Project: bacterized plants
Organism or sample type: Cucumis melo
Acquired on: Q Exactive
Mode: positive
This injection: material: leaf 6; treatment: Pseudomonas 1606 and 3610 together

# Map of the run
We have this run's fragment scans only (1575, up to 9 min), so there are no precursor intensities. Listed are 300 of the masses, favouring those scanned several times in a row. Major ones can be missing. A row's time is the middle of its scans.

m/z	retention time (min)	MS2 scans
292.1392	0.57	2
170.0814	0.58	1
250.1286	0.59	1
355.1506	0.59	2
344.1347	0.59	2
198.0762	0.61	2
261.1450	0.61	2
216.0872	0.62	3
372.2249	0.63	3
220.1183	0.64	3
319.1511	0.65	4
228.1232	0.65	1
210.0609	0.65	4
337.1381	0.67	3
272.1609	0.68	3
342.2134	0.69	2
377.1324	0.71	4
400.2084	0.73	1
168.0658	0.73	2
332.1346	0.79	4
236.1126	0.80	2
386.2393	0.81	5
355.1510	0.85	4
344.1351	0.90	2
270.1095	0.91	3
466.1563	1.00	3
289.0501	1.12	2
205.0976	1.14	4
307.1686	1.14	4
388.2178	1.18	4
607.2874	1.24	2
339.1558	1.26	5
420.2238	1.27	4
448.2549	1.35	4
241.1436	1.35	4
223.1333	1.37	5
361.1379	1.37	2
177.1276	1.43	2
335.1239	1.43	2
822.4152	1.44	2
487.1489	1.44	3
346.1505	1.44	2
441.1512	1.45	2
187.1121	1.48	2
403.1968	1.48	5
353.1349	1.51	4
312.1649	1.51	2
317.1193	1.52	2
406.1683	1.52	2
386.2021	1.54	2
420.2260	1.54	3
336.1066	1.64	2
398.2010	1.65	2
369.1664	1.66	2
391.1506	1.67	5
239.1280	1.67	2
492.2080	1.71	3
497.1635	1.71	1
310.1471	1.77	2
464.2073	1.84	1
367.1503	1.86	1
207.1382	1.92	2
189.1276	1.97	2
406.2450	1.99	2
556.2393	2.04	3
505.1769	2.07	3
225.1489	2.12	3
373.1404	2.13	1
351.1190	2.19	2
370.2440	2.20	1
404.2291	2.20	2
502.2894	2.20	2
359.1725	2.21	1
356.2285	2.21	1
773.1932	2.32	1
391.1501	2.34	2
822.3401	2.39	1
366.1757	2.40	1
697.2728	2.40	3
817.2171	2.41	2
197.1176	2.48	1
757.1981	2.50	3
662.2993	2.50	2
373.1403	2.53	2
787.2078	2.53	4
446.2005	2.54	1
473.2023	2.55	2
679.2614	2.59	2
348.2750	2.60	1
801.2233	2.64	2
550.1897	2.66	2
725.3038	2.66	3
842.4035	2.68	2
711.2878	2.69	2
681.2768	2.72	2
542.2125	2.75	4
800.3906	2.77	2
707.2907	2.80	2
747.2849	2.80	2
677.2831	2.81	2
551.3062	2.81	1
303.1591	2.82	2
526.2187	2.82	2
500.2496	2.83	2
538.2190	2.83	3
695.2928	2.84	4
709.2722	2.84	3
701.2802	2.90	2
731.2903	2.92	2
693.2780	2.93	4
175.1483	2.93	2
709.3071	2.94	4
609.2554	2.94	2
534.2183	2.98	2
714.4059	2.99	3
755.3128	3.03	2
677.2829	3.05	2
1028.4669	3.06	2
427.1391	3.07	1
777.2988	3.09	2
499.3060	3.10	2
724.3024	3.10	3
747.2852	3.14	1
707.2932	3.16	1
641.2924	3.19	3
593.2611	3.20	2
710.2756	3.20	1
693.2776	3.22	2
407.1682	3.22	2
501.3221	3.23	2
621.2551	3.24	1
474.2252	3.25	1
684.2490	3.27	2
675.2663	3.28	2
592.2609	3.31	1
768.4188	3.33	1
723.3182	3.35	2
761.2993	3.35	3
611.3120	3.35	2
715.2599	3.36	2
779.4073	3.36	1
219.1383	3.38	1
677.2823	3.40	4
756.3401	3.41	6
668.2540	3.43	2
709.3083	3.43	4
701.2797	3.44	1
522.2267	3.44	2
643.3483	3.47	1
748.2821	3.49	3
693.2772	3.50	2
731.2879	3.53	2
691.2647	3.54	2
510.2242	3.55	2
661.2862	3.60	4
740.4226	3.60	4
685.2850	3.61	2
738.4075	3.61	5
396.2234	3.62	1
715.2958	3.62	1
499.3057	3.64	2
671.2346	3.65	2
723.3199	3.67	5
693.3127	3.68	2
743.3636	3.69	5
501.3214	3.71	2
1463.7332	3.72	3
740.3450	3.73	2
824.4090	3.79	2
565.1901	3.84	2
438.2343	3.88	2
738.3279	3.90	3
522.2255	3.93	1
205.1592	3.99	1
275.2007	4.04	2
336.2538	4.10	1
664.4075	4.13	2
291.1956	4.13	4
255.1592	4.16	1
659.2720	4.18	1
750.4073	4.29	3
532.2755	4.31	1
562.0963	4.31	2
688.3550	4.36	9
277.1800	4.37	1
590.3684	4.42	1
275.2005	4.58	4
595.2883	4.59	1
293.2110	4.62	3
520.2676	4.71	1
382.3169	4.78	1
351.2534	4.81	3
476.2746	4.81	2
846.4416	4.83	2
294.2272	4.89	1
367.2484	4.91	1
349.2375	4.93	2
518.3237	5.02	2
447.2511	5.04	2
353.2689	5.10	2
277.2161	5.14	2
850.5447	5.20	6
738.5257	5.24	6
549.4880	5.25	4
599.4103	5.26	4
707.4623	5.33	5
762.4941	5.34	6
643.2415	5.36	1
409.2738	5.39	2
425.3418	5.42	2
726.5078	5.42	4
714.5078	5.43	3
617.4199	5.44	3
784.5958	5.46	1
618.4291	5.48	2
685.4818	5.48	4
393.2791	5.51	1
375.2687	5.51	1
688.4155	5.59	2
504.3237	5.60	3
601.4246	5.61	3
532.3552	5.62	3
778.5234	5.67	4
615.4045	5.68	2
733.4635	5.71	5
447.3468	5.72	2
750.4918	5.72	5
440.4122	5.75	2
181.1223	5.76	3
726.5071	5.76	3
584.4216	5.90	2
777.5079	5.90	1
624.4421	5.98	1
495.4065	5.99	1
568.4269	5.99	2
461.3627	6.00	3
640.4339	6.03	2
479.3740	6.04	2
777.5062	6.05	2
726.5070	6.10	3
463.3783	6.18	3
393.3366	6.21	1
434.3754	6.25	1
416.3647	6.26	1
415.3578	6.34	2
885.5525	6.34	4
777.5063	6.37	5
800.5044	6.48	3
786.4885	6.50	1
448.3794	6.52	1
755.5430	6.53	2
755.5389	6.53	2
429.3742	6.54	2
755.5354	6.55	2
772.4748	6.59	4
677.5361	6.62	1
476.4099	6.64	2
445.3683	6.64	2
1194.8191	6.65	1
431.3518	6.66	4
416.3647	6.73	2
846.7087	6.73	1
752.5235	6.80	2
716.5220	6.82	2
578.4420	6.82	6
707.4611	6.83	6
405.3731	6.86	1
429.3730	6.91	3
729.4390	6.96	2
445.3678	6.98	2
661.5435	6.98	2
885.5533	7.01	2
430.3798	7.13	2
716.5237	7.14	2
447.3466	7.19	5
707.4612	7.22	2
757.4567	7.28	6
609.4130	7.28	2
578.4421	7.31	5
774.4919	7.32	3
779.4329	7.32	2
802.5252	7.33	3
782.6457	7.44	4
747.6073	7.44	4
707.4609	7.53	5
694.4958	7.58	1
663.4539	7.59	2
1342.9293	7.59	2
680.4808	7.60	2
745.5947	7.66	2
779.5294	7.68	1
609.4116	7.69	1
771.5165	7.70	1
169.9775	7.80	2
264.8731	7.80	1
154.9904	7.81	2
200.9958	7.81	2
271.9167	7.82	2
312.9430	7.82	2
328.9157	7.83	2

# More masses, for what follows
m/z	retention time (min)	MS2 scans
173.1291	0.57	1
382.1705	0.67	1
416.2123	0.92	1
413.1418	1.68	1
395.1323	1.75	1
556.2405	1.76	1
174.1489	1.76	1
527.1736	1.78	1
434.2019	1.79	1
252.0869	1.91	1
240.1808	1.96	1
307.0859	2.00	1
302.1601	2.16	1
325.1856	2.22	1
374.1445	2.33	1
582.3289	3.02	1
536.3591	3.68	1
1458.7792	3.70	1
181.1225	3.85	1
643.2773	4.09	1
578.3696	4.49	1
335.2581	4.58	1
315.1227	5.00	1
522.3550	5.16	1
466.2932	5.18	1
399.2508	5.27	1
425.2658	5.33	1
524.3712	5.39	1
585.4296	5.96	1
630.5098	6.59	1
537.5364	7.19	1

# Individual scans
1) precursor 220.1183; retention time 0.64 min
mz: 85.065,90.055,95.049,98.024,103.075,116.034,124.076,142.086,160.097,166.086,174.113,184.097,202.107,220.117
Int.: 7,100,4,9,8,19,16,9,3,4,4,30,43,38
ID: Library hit: pantothenic acid; C9H17NO5; [M+H]+; CC(C)(CO)C(O)C(=O)NCCC(=O)O.
Assigned peaks: 85.065 = C5H9O+; 90.055 = C3H8NO2+; 95.049 = C6H7O+; 98.024 = C4H4NO2+; 103.075 = C5H11O2+ (piece *C(O)C(C)(C)CO); 116.034 = C4H6NO3+ (piece *C(=O)NCCC(=O)O); 124.076 = C7H10NO+; 142.086 = C7H12NO2+ loss of C2H6O3; 160.097 = C7H14NO3+ (piece *CNC(=O)C(O)C(C)(C)CO); 166.086 = C9H12NO2+ loss of 3 H2O; 174.113 = C8H16NO3+ loss of CH2O2; 184.097 = C9H14NO3+ loss of 2 H2O; 202.107 = C9H16NO4+ loss of H2O; 220.117 = C9H18NO5+ precursor

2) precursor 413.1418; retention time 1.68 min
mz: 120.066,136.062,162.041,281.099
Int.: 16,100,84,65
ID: [M+H]+, C15H20N6O8, CC(O)C(NC(=O)Nc1ncnc2c1ncn2C1OC(CO)C(O)C1O)C(=O)O, N6-Threonylcarbamoyladenosine [level 2].
Assigned peaks: 120.066 = C4H10NO3+ (piece *NC(C(=O)O)C(C)O); 136.062 = C5H6N5+ protonated adenine; 162.041 = C6H4N5O+; 281.099 = C10H13N6O4+ (piece *n1cnc2c(NC(=O)NC(C(=O)O)C(C)O)ncnc21)

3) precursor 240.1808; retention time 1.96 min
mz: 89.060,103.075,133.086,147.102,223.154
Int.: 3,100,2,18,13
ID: C10H22O5, seen as [M+NH4]+; assigned to Tetraglyme, COCCOCCOCCOCCOC. Confidence 0.97.
Assigned peaks: 103.075 = C5H11O2+ (piece *CCOCCOC); 147.102 = C7H15O3+ (piece *CCOCCOCCOC); 223.154 = C10H23O5+ loss of NH3
Chance of each structure for C10H22O5 [M+NH4]+: Tetraglyme, COCCOCCOCCOCCOC, p=0.97; not listed, p=0.03

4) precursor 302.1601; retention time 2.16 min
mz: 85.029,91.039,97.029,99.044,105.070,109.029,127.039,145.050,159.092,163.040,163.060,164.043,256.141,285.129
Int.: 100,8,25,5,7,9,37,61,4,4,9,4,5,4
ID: Putatively Phenylethyl 2-Glucoside (C14H20O6, [M+NH4]+): C1(O)C(OCCc2ccccc2)OC(CO)C(O)C1O No standard was run, so an isomer is possible.
Assigned peaks: 85.029 = C4H5O2+; 91.039 = C3H7O3+; 97.029 = C5H5O2+; 99.044 = C5H7O2+; 105.070 = C8H9+; 109.029 = C6H5O2+; 127.039 = C6H7O3+; 145.050 = C6H9O4+; 163.060 = C6H11O5+

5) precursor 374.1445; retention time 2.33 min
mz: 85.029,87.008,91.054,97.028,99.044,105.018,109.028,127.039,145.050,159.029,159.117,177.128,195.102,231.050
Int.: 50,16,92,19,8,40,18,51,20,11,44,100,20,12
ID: Tentatively O=C(O)CC(=O)OCC1OC(OCc2ccccc2)C(O)C(O)C1O or a related isomer (C16H20O9, [M+NH4]+). Confidence 0.64.
Assigned peaks: 85.029 = C4H5O2+; 87.008 = C3H3O3+; 91.054 = C7H7+; 97.028 = C5H5O2+; 99.044 = C5H7O2+; 105.018 = C3H5O4+; 109.028 = C6H5O2+; 127.039 = C6H7O3+; 145.050 = C6H9O4+; 159.029 = C6H7O5+; 159.117 = C12H15+; 177.128 = C12H17O+; 195.102 = C11H15O3+; 231.050 = C9H11O7+

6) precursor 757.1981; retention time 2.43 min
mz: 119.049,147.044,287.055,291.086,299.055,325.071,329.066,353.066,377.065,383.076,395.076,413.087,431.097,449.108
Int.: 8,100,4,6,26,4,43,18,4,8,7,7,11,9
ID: Isoorientin 2''-[p-coumaroyl-(->6)-glucoside], O=C(C=Cc1ccc(O)cc1)OCC1OC(OC2C(c3c(O)cc4oc(-c5ccc(O)c(O)c5)cc(=O)c4c3O)OC(CO)C(O)C2O)C(O)C(O)C1O or a close isomer (C36H36O18, [M+H]+). Confidence 0.99.
Assigned peaks: 119.049 = C8H7O+; 147.044 = C9H7O2+; 291.086 = C15H15O6+; 299.055 = C16H11O6+; 325.071 = C18H13O6+; 329.066 = C17H13O7+; 353.066 = C19H13O7+; 383.076 = C20H15O8+; 395.076 = C21H15O8+; 413.087 = C21H17O9+; 431.097 = C21H19O10+; 449.108 = C21H21O11+
Chance of each structure for C36H36O18 [M+H]+: Isoorientin 2''-[p-coumaroyl-(->6)-glucoside], O=C(C=Cc1ccc(O)cc1)OCC1OC(OC2C(c3c(O)cc4oc(-c5ccc(O)c(O)c5)cc(=O)c4c3O)OC(CO)C(O)C2O)C(O)C(O)C1O, p=0.10; O=C(C=Cc1ccc(O)cc1)OCC1OC(Oc2cc3oc(-c4ccc(O)c(O)c4)cc(=O)c3c(O)c2C2OC(CO)C(O)C(O)C2O)C(O)C(O)C1O (in silico), p=0.07; not listed, p=0.83

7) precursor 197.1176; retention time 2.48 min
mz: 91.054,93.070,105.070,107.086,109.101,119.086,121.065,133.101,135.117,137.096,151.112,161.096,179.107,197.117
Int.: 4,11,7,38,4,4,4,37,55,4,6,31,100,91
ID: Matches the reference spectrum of Loliolide. Formula C11H16O3, ion [M+H]+, structure CC1(C)CC(O)CC2(C)OC(=O)C=C12.
Assigned peaks: 91.054 = C7H7+; 93.070 = C7H9+; 105.070 = C8H9+ loss of C3H8O3; 107.086 = C8H11+ loss of C3H6O3; 109.101 = C8H13+ loss of C3H4O3; 119.086 = C9H11+ loss of C2H6O3; 121.065 = C8H9O+ loss of C3H8O2; 133.101 = C10H13+ loss of CH2O2 + H2O; 135.117 = C10H15+ loss of CH2O3; 137.096 = C9H13O+ loss of C2H4O2; 151.112 = C10H15O+ loss of CH2O2; 161.096 = C11H13O+ loss of 2 H2O; 179.107 = C11H15O2+ loss of H2O; 197.117 = C11H17O3+ precursor

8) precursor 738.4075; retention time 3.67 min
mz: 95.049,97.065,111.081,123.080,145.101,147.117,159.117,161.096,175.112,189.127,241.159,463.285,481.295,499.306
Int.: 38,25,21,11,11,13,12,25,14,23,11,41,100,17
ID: Level 2: Cucurbitacin B 2-O-beta-D-glucoside | C38H56O13 | [M+NH4]+ | CC(=O)OC(C)(C)C=CC(=O)C(C)(O)C1C(O)CC2(C)C3CC=C4C(CC(OC5OC(CO)C(O)C(O)C5O)C(=O)C4(C)C)C3(C)C(=O)CC12C Isomers are not excluded.
Assigned peaks: 95.049 = C6H7O+; 97.065 = C6H9O+; 111.081 = C7H11O+; 123.080 = C8H11O+; 145.101 = C11H13+; 147.117 = C11H15+; 159.117 = C12H15+; 161.096 = C11H13O+; 175.112 = C12H15O+; 189.127 = C13H17O+; 241.159 = C17H21O+; 481.295 = C30H41O5+

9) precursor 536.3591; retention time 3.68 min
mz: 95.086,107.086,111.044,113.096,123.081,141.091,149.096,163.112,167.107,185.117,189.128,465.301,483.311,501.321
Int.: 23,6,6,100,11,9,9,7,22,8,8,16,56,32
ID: [M+NH4]+ of C30H46O7; best candidate, uncertain: Cucurbitacin R, CC(C)(O)CCC(=O)C(C)(O)C1C(O)CC2(C)C3CC=C4C(CC(O)C(=O)C4(C)C)C3(C)C(=O)CC12C. Confidence 0.55.
Assigned peaks: 95.086 = C7H11+; 107.086 = C8H11+; 111.044 = C6H7O2+; 113.096 = C7H13O+; 123.081 = C8H11O+; 141.091 = C8H13O2+; 149.096 = C10H13O+; 163.112 = C11H15O+; 167.107 = C10H15O2+; 185.117 = C10H17O3+; 189.128 = C13H17O+; 465.301 = C30H41O4+; 483.311 = C30H43O5+ loss of 2 H2O + NH3; 501.321 = C30H45O6+ loss of H2O + NH3
Chance of each structure for C30H46O7 [M+NH4]+: Cucurbitacin R, CC(C)(O)CCC(=O)C(C)(O)C1C(O)CC2(C)C3CC=C4C(CC(O)C(=O)C4(C)C)C3(C)C(=O)CC12C, p=0.55; not listed, p=0.45

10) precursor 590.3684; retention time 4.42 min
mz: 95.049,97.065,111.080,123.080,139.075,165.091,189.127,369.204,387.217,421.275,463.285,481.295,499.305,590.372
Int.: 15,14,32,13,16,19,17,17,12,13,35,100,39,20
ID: [M+NH4]+ of C33H48O8; best candidate, uncertain: CCC(=O)OC(C)(C)C=CC(=O)C(C)(O)C1C(O)CC2(C)C3CC=C4C(CC(O)C(=O)C4(C)C)C3(C)C(=O)CC12C. Confidence 0.61. Class: Steroids and steroid derivatives.
Assigned peaks: 95.049 = C6H7O+; 97.065 = C6H9O+; 111.080 = C7H11O+; 123.080 = C8H11O+; 139.075 = C8H11O2+; 165.091 = C10H13O2+; 189.127 = C13H17O+; 387.217 = C23H31O5+; 463.285 = C30H39O4+; 481.295 = C30H41O5+; 499.305 = C30H43O6+ loss of C3H9NO2; 590.372 = C33H52NO8+ precursor
Chance of each structure for C33H48O8 [M+NH4]+: CCC(=O)OC(C)(C)C=CC(=O)C(C)(O)C1C(O)CC2(C)C3CC=C4C(CC(O)C(=O)C4(C)C)C3(C)C(=O)CC12C, p=0.61; not listed, p=0.39

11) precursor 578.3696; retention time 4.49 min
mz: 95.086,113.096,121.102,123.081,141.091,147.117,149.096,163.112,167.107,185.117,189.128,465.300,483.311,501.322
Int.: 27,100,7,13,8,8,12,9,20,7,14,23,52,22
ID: Level 3: C32H48O8 | [M+NH4]+ | Dihydrocucurbitacin b or isomer | CC(=O)OC(C)(C)CCC(=O)C(C)(O)C1C(O)CC2(C)C3CC=C4C(CC(O)C(=O)C4(C)C)C3(C)C(=O)CC12C.
Assigned peaks: 95.086 = C7H11+; 113.096 = C7H13O+; 121.102 = C9H13+; 123.081 = C8H11O+; 141.091 = C8H13O2+; 147.117 = C11H15+; 149.096 = C10H13O+; 163.112 = C11H15O+; 167.107 = C10H15O2+; 185.117 = C10H17O3+; 189.128 = C13H17O+; 465.300 = C30H41O4+; 483.311 = C30H43O5+; 501.322 = C30H45O6+ loss of C2H7NO2

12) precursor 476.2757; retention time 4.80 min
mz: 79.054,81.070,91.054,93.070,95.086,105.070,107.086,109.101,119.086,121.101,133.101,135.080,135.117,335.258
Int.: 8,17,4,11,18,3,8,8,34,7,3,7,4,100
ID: Lipid: LPE 18:3 (C23H42NO7P, [M+H]+).
Assigned peaks: 79.054 = C6H7+; 81.070 = C6H9+; 91.054 = C7H7+; 93.070 = C7H9+; 95.086 = C7H11+; 107.086 = C8H11+; 109.101 = C8H13+; 119.086 = C9H11+; 121.101 = C9H13+; 135.080 = C9H11O+; 135.117 = C10H15+; 335.258 = C21H35O3+

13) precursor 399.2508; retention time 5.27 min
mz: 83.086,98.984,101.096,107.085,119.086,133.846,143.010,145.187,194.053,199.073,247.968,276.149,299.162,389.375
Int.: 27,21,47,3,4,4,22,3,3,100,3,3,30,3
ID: [M+H]+ of C18H39O7P. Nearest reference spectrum Tri(butoxyethyl)phosphate, CCCCOCCOP(=O)(OCCOCCCC)OCCOCCCC; the fit is partial, so an isomer is as likely.
Assigned peaks: 83.086 = C6H11+; 98.984 = H4O4P+; 101.096 = C6H13O+; 143.010 = C2H8O5P+; 199.073 = C6H16O5P+; 299.162 = C12H28O6P+

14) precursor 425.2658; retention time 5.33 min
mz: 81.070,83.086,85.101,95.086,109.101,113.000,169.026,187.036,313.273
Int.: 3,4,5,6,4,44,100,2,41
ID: Tentatively CCCCCCCCCCCCCCCC(=O)OCC(O)COP(=O)(O)OC or a related isomer (C20H41O7P, [M+H]+). Confidence 0.62.
Assigned peaks: 83.086 = C6H11+; 85.101 = C6H13+; 95.086 = C7H11+; 109.101 = C8H13+; 113.000 = CH6O4P+; 169.026 = C4H10O5P+; 313.273 = C19H37O3+

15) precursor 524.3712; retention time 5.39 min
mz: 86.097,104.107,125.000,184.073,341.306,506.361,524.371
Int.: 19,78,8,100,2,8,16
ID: [M+H]+ of LPC 18:0, C26H54NO7P (rule-based lipid annotation).
Assigned peaks: 86.097 = C5H12N+; 104.107 = C5H14NO+; 125.000 = C2H6O4P+; 184.073 = C5H15NO4P+; 506.361 = C26H53NO6P+ loss of H2O; 524.371 = C26H55NO7P+ precursor

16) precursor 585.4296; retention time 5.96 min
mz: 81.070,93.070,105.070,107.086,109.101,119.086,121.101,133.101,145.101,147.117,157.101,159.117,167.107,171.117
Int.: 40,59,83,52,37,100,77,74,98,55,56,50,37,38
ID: Level 3: C40H56O3 | [M+H]+ | Antheraxanthin or isomer | CC(C=CC=C(C)C=CC1=C(C)CC(O)CC1(C)C)=CC=CC=C(C)C=CC=C(C)C=CC12OC1(C)CC(O)CC2(C)C.
Assigned peaks: 93.070 = C7H9+; 105.070 = C8H9+; 107.086 = C8H11+; 109.101 = C8H13+; 119.086 = C9H11+; 121.101 = C9H13+; 133.101 = C10H13+; 145.101 = C11H13+; 147.117 = C11H15+; 157.101 = C12H13+; 159.117 = C12H15+; 171.117 = C13H15+

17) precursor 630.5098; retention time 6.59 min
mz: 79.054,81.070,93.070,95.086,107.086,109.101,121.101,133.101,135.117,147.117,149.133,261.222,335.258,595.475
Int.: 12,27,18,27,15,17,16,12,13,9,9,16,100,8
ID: Lipid: DG 18:3_18:3 (C39H64O5, [M+NH4]+).
Assigned peaks: 79.054 = C6H7+; 81.070 = C6H9+; 93.070 = C7H9+; 95.086 = C7H11+; 107.086 = C8H11+; 109.101 = C8H13+; 121.101 = C9H13+; 133.101 = C10H13+; 135.117 = C10H15+; 147.117 = C11H15+; 149.133 = C11H17+; 261.222 = C18H29O+; 335.258 = C21H35O3+; 595.475 = C39H63O4+ loss of H2O + NH3

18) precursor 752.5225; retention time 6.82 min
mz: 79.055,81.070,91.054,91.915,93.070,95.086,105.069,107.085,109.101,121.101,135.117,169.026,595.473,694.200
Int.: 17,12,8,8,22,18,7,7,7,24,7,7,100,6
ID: Tentatively CCC=CCC=CCC=CCC=CCCCCC(=O)OC(COC(=O)CCCCCCCC=CCC=CCCCCCC)COP(=O)(O)OCC or a related isomer (C42H71O8P, [M+NH4]+). Confidence 0.52.
Assigned peaks: 79.055 = C6H7+; 81.070 = C6H9+; 91.054 = C7H7+; 93.070 = C7H9+; 95.086 = C7H11+; 105.069 = C8H9+; 107.085 = C8H11+; 109.101 = C8H13+; 121.101 = C9H13+; 135.117 = C10H15+; 169.026 = C4H10O5P+; 595.473 = C39H63O4+

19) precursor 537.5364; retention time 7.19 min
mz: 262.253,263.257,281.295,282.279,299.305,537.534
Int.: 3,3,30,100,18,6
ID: Likely N-[2-(hexadecanoylamino)ethyl]hexadecanamide, CCCCCCCCCCCCCCCC(=O)NCCNC(=O)CCCCCCCCCCCCCCC or a close isomer (C34H68N2O2, [M+H]+). Confidence 0.73.
Assigned peaks: 281.295 = C18H37N2+; 282.279 = C18H36NO+; 299.305 = C18H39N2O+; 537.534 = C34H69N2O2+ precursor

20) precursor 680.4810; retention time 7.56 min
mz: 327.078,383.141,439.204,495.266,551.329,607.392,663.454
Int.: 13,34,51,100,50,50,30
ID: [M+NH4]+ of C42H63O4P, probably Tris(2,4-di-tert-butylphenyl)phosphate, CC(C)(C)c1ccc(OP(=O)(Oc2ccc(C(C)(C)C)cc2C(C)(C)C)Oc2ccc(C(C)(C)C)cc2C(C)(C)C)c(C(C)(C)C)c1. Confidence 0.84.
Assigned peaks: 327.078 = C18H16O4P+; 383.141 = C22H24O4P+; 439.204 = C26H32O4P+; 495.266 = C30H40O4P+; 551.329 = C34H48O4P+; 607.392 = C38H56O4P+ loss of C4H11N; 663.454 = C42H64O4P+ loss of NH3
Chance of each structure for C42H63O4P [M+NH4]+: Tris(2,4-di-tert-butylphenyl)phosphate, CC(C)(C)c1ccc(OP(=O)(Oc2ccc(C(C)(C)C)cc2C(C)(C)C)Oc2ccc(C(C)(C)C)cc2C(C)(C)C)c(C(C)(C)C)c1, p=0.84; not listed, p=0.16

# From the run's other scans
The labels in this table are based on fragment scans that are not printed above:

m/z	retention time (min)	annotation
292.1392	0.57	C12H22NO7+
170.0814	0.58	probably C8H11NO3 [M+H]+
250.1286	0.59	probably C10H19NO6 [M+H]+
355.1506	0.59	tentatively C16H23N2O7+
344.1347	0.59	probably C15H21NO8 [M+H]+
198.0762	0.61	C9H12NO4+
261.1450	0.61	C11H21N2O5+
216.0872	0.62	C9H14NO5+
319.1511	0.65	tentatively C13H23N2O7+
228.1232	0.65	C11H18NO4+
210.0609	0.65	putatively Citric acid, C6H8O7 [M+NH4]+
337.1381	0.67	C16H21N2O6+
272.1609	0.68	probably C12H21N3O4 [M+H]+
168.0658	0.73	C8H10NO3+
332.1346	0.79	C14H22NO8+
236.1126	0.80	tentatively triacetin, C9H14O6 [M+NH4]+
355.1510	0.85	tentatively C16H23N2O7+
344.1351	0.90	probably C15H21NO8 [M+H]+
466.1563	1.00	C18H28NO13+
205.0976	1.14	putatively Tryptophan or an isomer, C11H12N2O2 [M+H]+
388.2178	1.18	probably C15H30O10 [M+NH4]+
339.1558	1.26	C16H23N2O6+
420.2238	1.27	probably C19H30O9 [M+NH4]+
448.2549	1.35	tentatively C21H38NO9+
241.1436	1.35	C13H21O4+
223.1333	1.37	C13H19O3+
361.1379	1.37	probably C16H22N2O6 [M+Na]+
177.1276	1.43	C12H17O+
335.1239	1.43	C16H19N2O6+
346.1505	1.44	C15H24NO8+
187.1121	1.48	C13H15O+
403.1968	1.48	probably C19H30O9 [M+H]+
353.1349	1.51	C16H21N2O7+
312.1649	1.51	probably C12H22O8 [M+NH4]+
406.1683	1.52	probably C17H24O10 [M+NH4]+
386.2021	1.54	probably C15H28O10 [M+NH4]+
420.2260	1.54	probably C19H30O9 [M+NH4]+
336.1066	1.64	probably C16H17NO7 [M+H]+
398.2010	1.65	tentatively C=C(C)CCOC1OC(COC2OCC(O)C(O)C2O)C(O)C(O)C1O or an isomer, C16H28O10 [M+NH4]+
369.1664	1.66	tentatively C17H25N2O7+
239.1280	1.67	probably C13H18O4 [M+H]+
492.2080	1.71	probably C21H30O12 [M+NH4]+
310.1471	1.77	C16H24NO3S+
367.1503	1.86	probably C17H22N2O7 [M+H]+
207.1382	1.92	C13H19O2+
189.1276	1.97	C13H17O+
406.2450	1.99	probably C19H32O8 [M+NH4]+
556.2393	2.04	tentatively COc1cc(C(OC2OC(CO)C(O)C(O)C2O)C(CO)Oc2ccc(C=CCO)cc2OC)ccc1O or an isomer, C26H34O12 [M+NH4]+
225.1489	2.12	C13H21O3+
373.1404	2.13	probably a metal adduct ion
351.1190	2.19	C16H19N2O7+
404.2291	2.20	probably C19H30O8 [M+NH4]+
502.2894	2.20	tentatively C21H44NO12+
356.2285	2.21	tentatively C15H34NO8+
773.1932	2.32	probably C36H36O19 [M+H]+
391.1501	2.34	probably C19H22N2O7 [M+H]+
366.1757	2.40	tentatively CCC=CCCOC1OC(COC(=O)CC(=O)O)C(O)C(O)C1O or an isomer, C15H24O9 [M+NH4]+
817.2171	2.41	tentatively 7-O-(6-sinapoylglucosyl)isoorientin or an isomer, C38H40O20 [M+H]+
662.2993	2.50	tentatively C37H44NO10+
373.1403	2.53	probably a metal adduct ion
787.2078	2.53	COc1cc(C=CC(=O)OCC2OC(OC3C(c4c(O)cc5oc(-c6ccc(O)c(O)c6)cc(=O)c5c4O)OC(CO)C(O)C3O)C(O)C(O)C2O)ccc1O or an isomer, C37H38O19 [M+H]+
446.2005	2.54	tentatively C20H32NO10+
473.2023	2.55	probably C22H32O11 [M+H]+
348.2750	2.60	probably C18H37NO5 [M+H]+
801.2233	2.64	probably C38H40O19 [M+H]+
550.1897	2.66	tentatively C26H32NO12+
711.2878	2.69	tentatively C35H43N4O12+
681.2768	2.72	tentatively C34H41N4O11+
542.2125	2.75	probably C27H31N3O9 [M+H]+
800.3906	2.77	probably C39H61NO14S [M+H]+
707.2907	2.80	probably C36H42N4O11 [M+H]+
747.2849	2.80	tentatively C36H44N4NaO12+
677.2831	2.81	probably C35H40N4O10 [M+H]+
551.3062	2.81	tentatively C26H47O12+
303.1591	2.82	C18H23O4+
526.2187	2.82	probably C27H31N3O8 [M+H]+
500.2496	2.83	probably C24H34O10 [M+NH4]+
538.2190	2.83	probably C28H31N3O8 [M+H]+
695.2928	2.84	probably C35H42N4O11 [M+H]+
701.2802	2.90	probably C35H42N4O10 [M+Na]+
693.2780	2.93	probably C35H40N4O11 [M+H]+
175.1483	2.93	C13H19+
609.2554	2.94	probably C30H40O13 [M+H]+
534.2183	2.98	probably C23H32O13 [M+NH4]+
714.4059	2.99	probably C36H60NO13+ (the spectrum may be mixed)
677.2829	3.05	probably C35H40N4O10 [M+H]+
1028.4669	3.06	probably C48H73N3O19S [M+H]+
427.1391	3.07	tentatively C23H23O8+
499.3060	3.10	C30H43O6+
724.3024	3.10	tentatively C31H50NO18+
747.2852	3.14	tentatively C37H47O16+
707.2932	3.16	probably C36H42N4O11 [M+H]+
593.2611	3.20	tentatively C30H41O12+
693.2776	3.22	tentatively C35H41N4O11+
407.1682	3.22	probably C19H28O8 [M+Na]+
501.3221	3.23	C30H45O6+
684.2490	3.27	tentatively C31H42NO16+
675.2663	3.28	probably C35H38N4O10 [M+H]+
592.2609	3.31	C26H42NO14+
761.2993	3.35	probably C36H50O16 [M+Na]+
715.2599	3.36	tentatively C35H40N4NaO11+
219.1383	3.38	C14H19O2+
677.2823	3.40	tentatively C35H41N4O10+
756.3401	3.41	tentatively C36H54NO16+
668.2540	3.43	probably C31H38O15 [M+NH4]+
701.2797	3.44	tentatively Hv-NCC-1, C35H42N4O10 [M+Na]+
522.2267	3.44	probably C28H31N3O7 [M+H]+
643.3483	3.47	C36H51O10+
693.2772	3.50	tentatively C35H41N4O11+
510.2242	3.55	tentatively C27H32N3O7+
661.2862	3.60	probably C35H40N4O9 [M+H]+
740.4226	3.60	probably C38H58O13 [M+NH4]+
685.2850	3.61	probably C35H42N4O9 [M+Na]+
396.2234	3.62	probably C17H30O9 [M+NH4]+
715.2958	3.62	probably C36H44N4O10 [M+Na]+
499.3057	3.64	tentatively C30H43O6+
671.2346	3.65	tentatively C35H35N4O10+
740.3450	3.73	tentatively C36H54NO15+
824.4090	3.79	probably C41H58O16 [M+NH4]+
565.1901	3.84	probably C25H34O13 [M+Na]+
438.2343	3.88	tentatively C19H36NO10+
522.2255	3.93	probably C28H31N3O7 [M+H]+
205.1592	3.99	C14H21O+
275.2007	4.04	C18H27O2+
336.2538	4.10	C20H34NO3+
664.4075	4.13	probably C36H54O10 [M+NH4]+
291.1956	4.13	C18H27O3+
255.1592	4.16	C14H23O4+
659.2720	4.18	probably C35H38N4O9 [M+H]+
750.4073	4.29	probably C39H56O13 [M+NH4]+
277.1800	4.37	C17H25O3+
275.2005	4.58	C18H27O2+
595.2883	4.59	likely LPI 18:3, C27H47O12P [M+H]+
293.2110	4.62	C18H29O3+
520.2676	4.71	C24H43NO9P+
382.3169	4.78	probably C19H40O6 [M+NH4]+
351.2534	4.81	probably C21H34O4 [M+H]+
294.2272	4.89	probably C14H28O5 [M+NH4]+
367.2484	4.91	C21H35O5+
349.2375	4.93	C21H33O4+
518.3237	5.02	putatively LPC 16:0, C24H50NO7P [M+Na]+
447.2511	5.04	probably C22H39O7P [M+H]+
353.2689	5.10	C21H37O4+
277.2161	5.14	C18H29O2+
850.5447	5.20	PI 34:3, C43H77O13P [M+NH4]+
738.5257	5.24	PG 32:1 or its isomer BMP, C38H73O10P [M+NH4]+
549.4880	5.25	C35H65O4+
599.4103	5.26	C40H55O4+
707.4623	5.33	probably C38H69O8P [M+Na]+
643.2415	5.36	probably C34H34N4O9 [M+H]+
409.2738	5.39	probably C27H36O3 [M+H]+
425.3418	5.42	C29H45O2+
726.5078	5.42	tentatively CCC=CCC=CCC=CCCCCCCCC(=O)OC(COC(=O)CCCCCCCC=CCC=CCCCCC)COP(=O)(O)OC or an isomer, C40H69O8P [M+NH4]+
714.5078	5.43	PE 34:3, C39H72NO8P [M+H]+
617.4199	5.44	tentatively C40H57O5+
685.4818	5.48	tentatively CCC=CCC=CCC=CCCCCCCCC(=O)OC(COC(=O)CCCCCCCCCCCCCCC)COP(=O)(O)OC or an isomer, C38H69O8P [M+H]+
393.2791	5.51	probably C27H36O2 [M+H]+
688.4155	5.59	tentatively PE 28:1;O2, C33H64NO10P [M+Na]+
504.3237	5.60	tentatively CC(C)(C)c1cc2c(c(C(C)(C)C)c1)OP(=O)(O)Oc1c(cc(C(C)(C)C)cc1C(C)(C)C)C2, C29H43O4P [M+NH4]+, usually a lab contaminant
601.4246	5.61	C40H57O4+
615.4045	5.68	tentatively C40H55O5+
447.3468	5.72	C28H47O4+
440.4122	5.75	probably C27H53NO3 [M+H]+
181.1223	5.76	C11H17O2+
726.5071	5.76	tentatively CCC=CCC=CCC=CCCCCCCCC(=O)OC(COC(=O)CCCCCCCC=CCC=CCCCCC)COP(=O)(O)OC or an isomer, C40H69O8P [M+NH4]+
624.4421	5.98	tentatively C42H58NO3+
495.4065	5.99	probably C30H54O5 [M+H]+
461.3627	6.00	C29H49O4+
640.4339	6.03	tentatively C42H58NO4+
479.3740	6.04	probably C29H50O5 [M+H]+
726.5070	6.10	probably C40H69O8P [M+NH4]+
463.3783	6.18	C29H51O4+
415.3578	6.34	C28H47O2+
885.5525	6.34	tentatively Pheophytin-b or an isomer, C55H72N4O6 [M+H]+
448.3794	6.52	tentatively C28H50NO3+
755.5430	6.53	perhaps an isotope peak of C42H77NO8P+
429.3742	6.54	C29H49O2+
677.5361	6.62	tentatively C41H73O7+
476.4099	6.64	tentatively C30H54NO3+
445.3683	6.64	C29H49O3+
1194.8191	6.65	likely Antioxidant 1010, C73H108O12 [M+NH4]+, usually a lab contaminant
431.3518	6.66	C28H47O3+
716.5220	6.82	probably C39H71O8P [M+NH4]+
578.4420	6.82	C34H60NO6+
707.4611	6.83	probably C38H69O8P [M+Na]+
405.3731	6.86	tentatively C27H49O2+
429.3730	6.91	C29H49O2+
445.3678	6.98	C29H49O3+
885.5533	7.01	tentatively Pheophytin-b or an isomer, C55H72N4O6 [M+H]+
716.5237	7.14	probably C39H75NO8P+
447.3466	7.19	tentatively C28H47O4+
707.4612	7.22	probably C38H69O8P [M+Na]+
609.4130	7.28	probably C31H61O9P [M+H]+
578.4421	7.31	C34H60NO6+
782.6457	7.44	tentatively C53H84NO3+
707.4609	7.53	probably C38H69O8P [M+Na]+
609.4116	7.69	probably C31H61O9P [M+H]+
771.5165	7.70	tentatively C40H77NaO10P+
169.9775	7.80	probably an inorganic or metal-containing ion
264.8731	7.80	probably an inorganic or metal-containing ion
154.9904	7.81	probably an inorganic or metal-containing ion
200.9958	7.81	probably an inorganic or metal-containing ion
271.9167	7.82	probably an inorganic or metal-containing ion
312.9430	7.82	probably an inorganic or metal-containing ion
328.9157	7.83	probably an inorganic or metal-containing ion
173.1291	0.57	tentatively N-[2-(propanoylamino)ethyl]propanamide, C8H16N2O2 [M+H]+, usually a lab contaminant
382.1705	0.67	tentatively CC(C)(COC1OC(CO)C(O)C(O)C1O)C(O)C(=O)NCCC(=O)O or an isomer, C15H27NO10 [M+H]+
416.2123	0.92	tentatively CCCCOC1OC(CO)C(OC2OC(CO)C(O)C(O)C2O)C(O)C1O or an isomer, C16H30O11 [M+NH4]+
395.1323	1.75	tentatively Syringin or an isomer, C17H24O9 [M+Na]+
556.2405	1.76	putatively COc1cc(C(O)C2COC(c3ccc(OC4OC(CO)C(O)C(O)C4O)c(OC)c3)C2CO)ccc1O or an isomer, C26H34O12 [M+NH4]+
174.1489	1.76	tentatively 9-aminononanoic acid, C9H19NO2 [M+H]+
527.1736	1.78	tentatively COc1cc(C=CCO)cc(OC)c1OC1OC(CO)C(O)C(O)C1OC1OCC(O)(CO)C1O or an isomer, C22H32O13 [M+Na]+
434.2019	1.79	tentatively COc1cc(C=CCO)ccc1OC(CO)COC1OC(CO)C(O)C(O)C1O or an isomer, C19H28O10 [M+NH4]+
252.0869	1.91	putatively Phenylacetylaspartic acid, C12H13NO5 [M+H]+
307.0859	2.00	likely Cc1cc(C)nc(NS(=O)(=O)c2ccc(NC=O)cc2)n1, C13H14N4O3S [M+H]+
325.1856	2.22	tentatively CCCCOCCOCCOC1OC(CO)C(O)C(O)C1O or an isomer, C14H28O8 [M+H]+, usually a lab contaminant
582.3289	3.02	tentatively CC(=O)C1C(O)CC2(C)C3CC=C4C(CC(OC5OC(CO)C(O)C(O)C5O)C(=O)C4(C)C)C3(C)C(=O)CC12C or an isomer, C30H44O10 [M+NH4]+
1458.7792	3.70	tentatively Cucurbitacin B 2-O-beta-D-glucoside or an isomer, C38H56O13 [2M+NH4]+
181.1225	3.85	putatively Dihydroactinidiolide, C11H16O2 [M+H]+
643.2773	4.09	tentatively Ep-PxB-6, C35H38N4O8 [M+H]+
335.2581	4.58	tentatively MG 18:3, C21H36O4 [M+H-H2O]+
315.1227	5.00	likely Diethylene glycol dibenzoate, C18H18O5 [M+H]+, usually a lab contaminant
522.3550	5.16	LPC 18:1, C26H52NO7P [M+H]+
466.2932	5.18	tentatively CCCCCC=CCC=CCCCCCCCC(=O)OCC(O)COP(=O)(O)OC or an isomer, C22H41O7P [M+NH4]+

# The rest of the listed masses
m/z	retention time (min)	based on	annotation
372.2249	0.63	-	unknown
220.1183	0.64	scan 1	putatively pantothenic acid, C9H17NO5 [M+H]+
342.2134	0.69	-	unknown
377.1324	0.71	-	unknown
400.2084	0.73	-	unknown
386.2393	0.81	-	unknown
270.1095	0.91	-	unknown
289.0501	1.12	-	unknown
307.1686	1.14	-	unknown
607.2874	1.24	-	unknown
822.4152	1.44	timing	probably [2M+NH4]+ of the molecule that gives 403.1968 (C19H30O9)
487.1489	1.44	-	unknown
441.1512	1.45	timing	probably [M+K]+ of the molecule that gives 403.1968 (C19H30O9)
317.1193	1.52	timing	probably [M+Na]+ of the molecule that gives 312.1649 (C12H22O8)
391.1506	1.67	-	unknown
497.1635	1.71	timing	probably [M+Na]+ of the molecule that gives 492.2080 (C21H30O12)
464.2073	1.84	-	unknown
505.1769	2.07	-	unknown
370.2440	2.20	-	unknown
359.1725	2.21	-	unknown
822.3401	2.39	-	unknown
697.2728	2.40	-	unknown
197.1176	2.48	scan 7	putatively Loliolide, C11H16O3 [M+H]+
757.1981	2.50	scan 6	Isoorientin 2''-[p-coumaroyl-(->6)-glucoside] or an isomer, C36H36O18 [M+H]+
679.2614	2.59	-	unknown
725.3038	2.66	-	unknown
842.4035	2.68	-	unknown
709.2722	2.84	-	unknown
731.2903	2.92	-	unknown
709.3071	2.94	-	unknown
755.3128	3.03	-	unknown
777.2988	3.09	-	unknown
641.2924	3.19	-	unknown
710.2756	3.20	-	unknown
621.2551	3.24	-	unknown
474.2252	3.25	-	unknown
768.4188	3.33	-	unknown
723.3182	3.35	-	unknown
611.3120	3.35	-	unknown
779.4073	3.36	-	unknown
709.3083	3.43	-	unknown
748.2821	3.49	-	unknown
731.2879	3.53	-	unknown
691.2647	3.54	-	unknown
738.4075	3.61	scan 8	putatively Cucurbitacin B 2-O-beta-D-glucoside or an isomer, C38H56O13 [M+NH4]+
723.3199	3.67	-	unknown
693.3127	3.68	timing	probably [M+H]+ of the molecule that gives 715.2958 (C36H44N4O10)
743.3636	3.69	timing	probably [M+Na]+ of the molecule that gives 738.4075 (putatively Cucurbitacin B 2-O-beta-D-glucoside or an isomer)
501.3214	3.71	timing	probably [M+H-H2O]+ of the molecule that gives 536.3591 (tentatively Cucurbitacin R)
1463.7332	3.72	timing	probably [2M+Na]+ of the molecule that gives 1458.7792 (tentatively Cucurbitacin B 2-O-beta-D-glucoside or an isomer)
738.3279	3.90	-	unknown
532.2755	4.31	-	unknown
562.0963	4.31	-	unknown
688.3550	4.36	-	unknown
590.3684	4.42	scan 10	tentatively CCC(=O)OC(C)(C)C=CC(=O)C(C)(O)C1C(O)CC2(C)C3CC=C4C(CC(O)C(=O)C4(C)C)C3(C)C(=O)CC12C, C33H48O8 [M+NH4]+
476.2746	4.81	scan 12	LPE 18:3, C23H42NO7P [M+H]+
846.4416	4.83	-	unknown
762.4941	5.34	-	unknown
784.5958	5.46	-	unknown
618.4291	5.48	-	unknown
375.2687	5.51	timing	probably [M+H-H2O]+ of the molecule that gives 393.2791 (C27H36O2)
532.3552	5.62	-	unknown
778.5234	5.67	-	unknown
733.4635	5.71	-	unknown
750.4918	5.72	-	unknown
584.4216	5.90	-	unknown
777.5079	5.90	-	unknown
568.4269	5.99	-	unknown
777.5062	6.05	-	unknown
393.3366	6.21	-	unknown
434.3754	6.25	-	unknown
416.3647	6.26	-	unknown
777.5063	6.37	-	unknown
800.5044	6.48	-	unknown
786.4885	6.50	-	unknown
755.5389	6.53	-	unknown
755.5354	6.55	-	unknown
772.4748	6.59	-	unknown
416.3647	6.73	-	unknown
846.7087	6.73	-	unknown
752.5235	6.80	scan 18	tentatively CCC=CCC=CCC=CCC=CCCCCC(=O)OC(COC(=O)CCCCCCCC=CCC=CCCCCCC)COP(=O)(O)OCC or an isomer, C42H71O8P [M+NH4]+
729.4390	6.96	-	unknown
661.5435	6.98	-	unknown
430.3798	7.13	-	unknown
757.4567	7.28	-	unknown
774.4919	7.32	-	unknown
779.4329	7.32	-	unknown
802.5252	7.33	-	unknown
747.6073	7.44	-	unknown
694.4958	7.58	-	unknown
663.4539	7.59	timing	probably [M+H]+ of the molecule that gives 680.4808 (likely Tris(2,4-di-tert-butylphenyl)phosphate), usually a lab contaminant
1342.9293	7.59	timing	probably [2M+NH4]+ of the molecule that gives 680.4808 (likely Tris(2,4-di-tert-butylphenyl)phosphate), usually a lab contaminant
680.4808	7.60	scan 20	likely Tris(2,4-di-tert-butylphenyl)phosphate, C42H63O4P [M+NH4]+, usually a lab contaminant
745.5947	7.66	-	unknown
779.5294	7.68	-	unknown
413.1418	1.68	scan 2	putatively N6-Threonylcarbamoyladenosine, C15H20N6O8 [M+H]+
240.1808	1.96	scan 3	Tetraglyme, C10H22O5 [M+NH4]+, usually a lab contaminant
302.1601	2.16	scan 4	putatively Phenylethyl 2-Glucoside or an isomer, C14H20O6 [M+NH4]+
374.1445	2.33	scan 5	tentatively O=C(O)CC(=O)OCC1OC(OCc2ccccc2)C(O)C(O)C1O or an isomer, C16H20O9 [M+NH4]+
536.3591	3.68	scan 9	tentatively Cucurbitacin R, C30H46O7 [M+NH4]+
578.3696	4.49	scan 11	tentatively Dihydrocucurbitacin b or an isomer, C32H48O8 [M+NH4]+
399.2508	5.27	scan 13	tentatively Tri(butoxyethyl)phosphate or an isomer, C18H39O7P [M+H]+, usually a lab contaminant
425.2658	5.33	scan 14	tentatively CCCCCCCCCCCCCCCC(=O)OCC(O)COP(=O)(O)OC or an isomer, C20H41O7P [M+H]+
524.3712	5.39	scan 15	LPC 18:0, C26H54NO7P [M+H]+
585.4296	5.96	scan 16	tentatively Antheraxanthin or an isomer, C40H56O3 [M+H]+
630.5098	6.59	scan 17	DG 18:3_18:3, C39H64O5 [M+NH4]+
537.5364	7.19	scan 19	likely N-[2-(hexadecanoylamino)ethyl]hexadecanamide or an isomer, C34H68N2O2 [M+H]+, usually a lab contaminant

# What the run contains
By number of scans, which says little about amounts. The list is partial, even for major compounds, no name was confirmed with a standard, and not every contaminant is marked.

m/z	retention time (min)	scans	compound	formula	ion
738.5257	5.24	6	PG 32:1 or its isomer BMP	C38H73O10P	[M+NH4]+
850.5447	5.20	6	PI 34:3	C43H77O13P	[M+NH4]+
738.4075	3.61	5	putatively Cucurbitacin B 2-O-beta-D-glucoside or an isomer	C38H56O13	[M+NH4]+
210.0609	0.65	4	putatively Citric acid	C6H8O7	[M+NH4]+
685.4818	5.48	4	tentatively CCC=CCC=CCC=CCCCCCCCC(=O)OC(COC(=O)CCCCCCCCCCCCCCC)COP(=O)(O)OC or an isomer	C38H69O8P	[M+H]+
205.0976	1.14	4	putatively Tryptophan or an isomer	C11H12N2O2	[M+H]+
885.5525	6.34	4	tentatively Pheophytin-b or an isomer	C55H72N4O6	[M+H]+
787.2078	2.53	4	COc1cc(C=CC(=O)OCC2OC(OC3C(c4c(O)cc5oc(-c6ccc(O)c(O)c6)cc(=O)c5c4O)OC(CO)C(O)C3O)C(O)C(O)C2O)ccc1O or an isomer	C37H38O19	[M+H]+
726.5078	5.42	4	tentatively CCC=CCC=CCC=CCCCCCCCC(=O)OC(COC(=O)CCCCCCCC=CCC=CCCCCC)COP(=O)(O)OC or an isomer	C40H69O8P	[M+NH4]+
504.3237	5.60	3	tentatively CC(C)(C)c1cc2c(c(C(C)(C)C)c1)OP(=O)(O)Oc1c(cc(C(C)(C)C)cc1C(C)(C)C)C2, usually a lab contaminant	C29H43O4P	[M+NH4]+
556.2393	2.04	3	tentatively COc1cc(C(OC2OC(CO)C(O)C(O)C2O)C(CO)Oc2ccc(C=CCO)cc2OC)ccc1O or an isomer	C26H34O12	[M+NH4]+
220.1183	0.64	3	putatively pantothenic acid	C9H17NO5	[M+H]+
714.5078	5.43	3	PE 34:3	C39H72NO8P	[M+H]+
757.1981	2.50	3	Isoorientin 2''-[p-coumaroyl-(->6)-glucoside] or an isomer	C36H36O18	[M+H]+
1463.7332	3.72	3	tentatively Cucurbitacin B 2-O-beta-D-glucoside or an isomer	C38H56O13	probably [2M+Na]+
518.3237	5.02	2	putatively LPC 16:0	C24H50NO7P	[M+Na]+
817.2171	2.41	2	tentatively 7-O-(6-sinapoylglucosyl)isoorientin or an isomer	C38H40O20	[M+H]+
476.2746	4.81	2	LPE 18:3	C23H42NO7P	[M+H]+
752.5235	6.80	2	tentatively CCC=CCC=CCC=CCC=CCCCCC(=O)OC(COC(=O)CCCCCCCC=CCC=CCCCCCC)COP(=O)(O)OCC or an isomer	C42H71O8P	[M+NH4]+
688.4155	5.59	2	tentatively PE 28:1;O2	C33H64NO10P	[M+Na]+
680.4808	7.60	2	likely Tris(2,4-di-tert-butylphenyl)phosphate, usually a lab contaminant	C42H63O4P	[M+NH4]+
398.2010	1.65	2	tentatively C=C(C)CCOC1OC(COC2OCC(O)C(O)C2O)C(O)C(O)C1O or an isomer	C16H28O10	[M+NH4]+
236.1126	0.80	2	tentatively triacetin	C9H14O6	[M+NH4]+
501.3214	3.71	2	tentatively Cucurbitacin R	C30H46O7	probably [M+H-H2O]+
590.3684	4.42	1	tentatively CCC(=O)OC(C)(C)C=CC(=O)C(C)(O)C1C(O)CC2(C)C3CC=C4C(CC(O)C(=O)C4(C)C)C3(C)C(=O)CC12C	C33H48O8	[M+NH4]+
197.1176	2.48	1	putatively Loliolide	C11H16O3	[M+H]+
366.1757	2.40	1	tentatively CCC=CCCOC1OC(COC(=O)CC(=O)O)C(O)C(O)C1O or an isomer	C15H24O9	[M+NH4]+
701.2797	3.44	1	tentatively Hv-NCC-1	C35H42N4O10	[M+Na]+
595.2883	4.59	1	likely LPI 18:3	C27H47O12P	[M+H]+
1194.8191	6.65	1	likely Antioxidant 1010, usually a lab contaminant	C73H108O12	[M+NH4]+
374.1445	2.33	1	tentatively O=C(O)CC(=O)OCC1OC(OCc2ccccc2)C(O)C(O)C1O or an isomer	C16H20O9	[M+NH4]+
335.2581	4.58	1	tentatively MG 18:3	C21H36O4	[M+H-H2O]+
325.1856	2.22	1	tentatively CCCCOCCOCCOC1OC(CO)C(O)C(O)C1O or an isomer, usually a lab contaminant	C14H28O8	[M+H]+
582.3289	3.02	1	tentatively CC(=O)C1C(O)CC2(C)C3CC=C4C(CC(OC5OC(CO)C(O)C(O)C5O)C(=O)C4(C)C)C3(C)C(=O)CC12C or an isomer	C30H44O10	[M+NH4]+
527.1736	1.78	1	tentatively COc1cc(C=CCO)cc(OC)c1OC1OC(CO)C(O)C(O)C1OC1OCC(O)(CO)C1O or an isomer	C22H32O13	[M+Na]+
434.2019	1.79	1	tentatively COc1cc(C=CCO)ccc1OC(CO)COC1OC(CO)C(O)C(O)C1O or an isomer	C19H28O10	[M+NH4]+
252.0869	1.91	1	putatively Phenylacetylaspartic acid	C12H13NO5	[M+H]+
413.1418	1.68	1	putatively N6-Threonylcarbamoyladenosine	C15H20N6O8	[M+H]+
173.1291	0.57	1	tentatively N-[2-(propanoylamino)ethyl]propanamide, usually a lab contaminant	C8H16N2O2	[M+H]+
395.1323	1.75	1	tentatively Syringin or an isomer	C17H24O9	[M+Na]+
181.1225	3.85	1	putatively Dihydroactinidiolide	C11H16O2	[M+H]+
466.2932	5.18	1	tentatively CCCCCC=CCC=CCCCCCCCC(=O)OCC(O)COP(=O)(O)OC or an isomer	C22H41O7P	[M+NH4]+
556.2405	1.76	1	putatively COc1cc(C(O)C2COC(c3ccc(OC4OC(CO)C(O)C(O)C4O)c(OC)c3)C2CO)ccc1O or an isomer	C26H34O12	[M+NH4]+
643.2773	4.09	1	tentatively Ep-PxB-6	C35H38N4O8	[M+H]+
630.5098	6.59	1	DG 18:3_18:3	C39H64O5	[M+NH4]+
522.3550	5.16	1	LPC 18:1	C26H52NO7P	[M+H]+
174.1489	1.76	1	tentatively 9-aminononanoic acid	C9H19NO2	[M+H]+
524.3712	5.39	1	LPC 18:0	C26H54NO7P	[M+H]+
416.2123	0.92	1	tentatively CCCCOC1OC(CO)C(OC2OC(CO)C(O)C(O)C2O)C(O)C1O or an isomer	C16H30O11	[M+NH4]+
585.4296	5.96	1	tentatively Antheraxanthin or an isomer	C40H56O3	[M+H]+
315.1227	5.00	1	likely Diethylene glycol dibenzoate, usually a lab contaminant	C18H18O5	[M+H]+
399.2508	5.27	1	tentatively Tri(butoxyethyl)phosphate or an isomer, usually a lab contaminant	C18H39O7P	[M+H]+
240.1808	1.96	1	Tetraglyme, usually a lab contaminant	C10H22O5	[M+NH4]+
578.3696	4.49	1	tentatively Dihydrocucurbitacin b or an isomer	C32H48O8	[M+NH4]+
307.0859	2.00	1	likely Cc1cc(C)nc(NS(=O)(=O)c2ccc(NC=O)cc2)n1	C13H14N4O3S	[M+H]+
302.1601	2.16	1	putatively Phenylethyl 2-Glucoside or an isomer	C14H20O6	[M+NH4]+
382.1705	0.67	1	tentatively CC(C)(COC1OC(CO)C(O)C(O)C1O)C(O)C(=O)NCCC(=O)O or an isomer	C15H27NO10	[M+H]+
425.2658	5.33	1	tentatively CCCCCCCCCCCCCCCC(=O)OCC(O)COP(=O)(O)OC or an isomer	C20H41O7P	[M+H]+
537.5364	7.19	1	likely N-[2-(hexadecanoylamino)ethyl]hexadecanamide or an isomer, usually a lab contaminant	C34H68N2O2	[M+H]+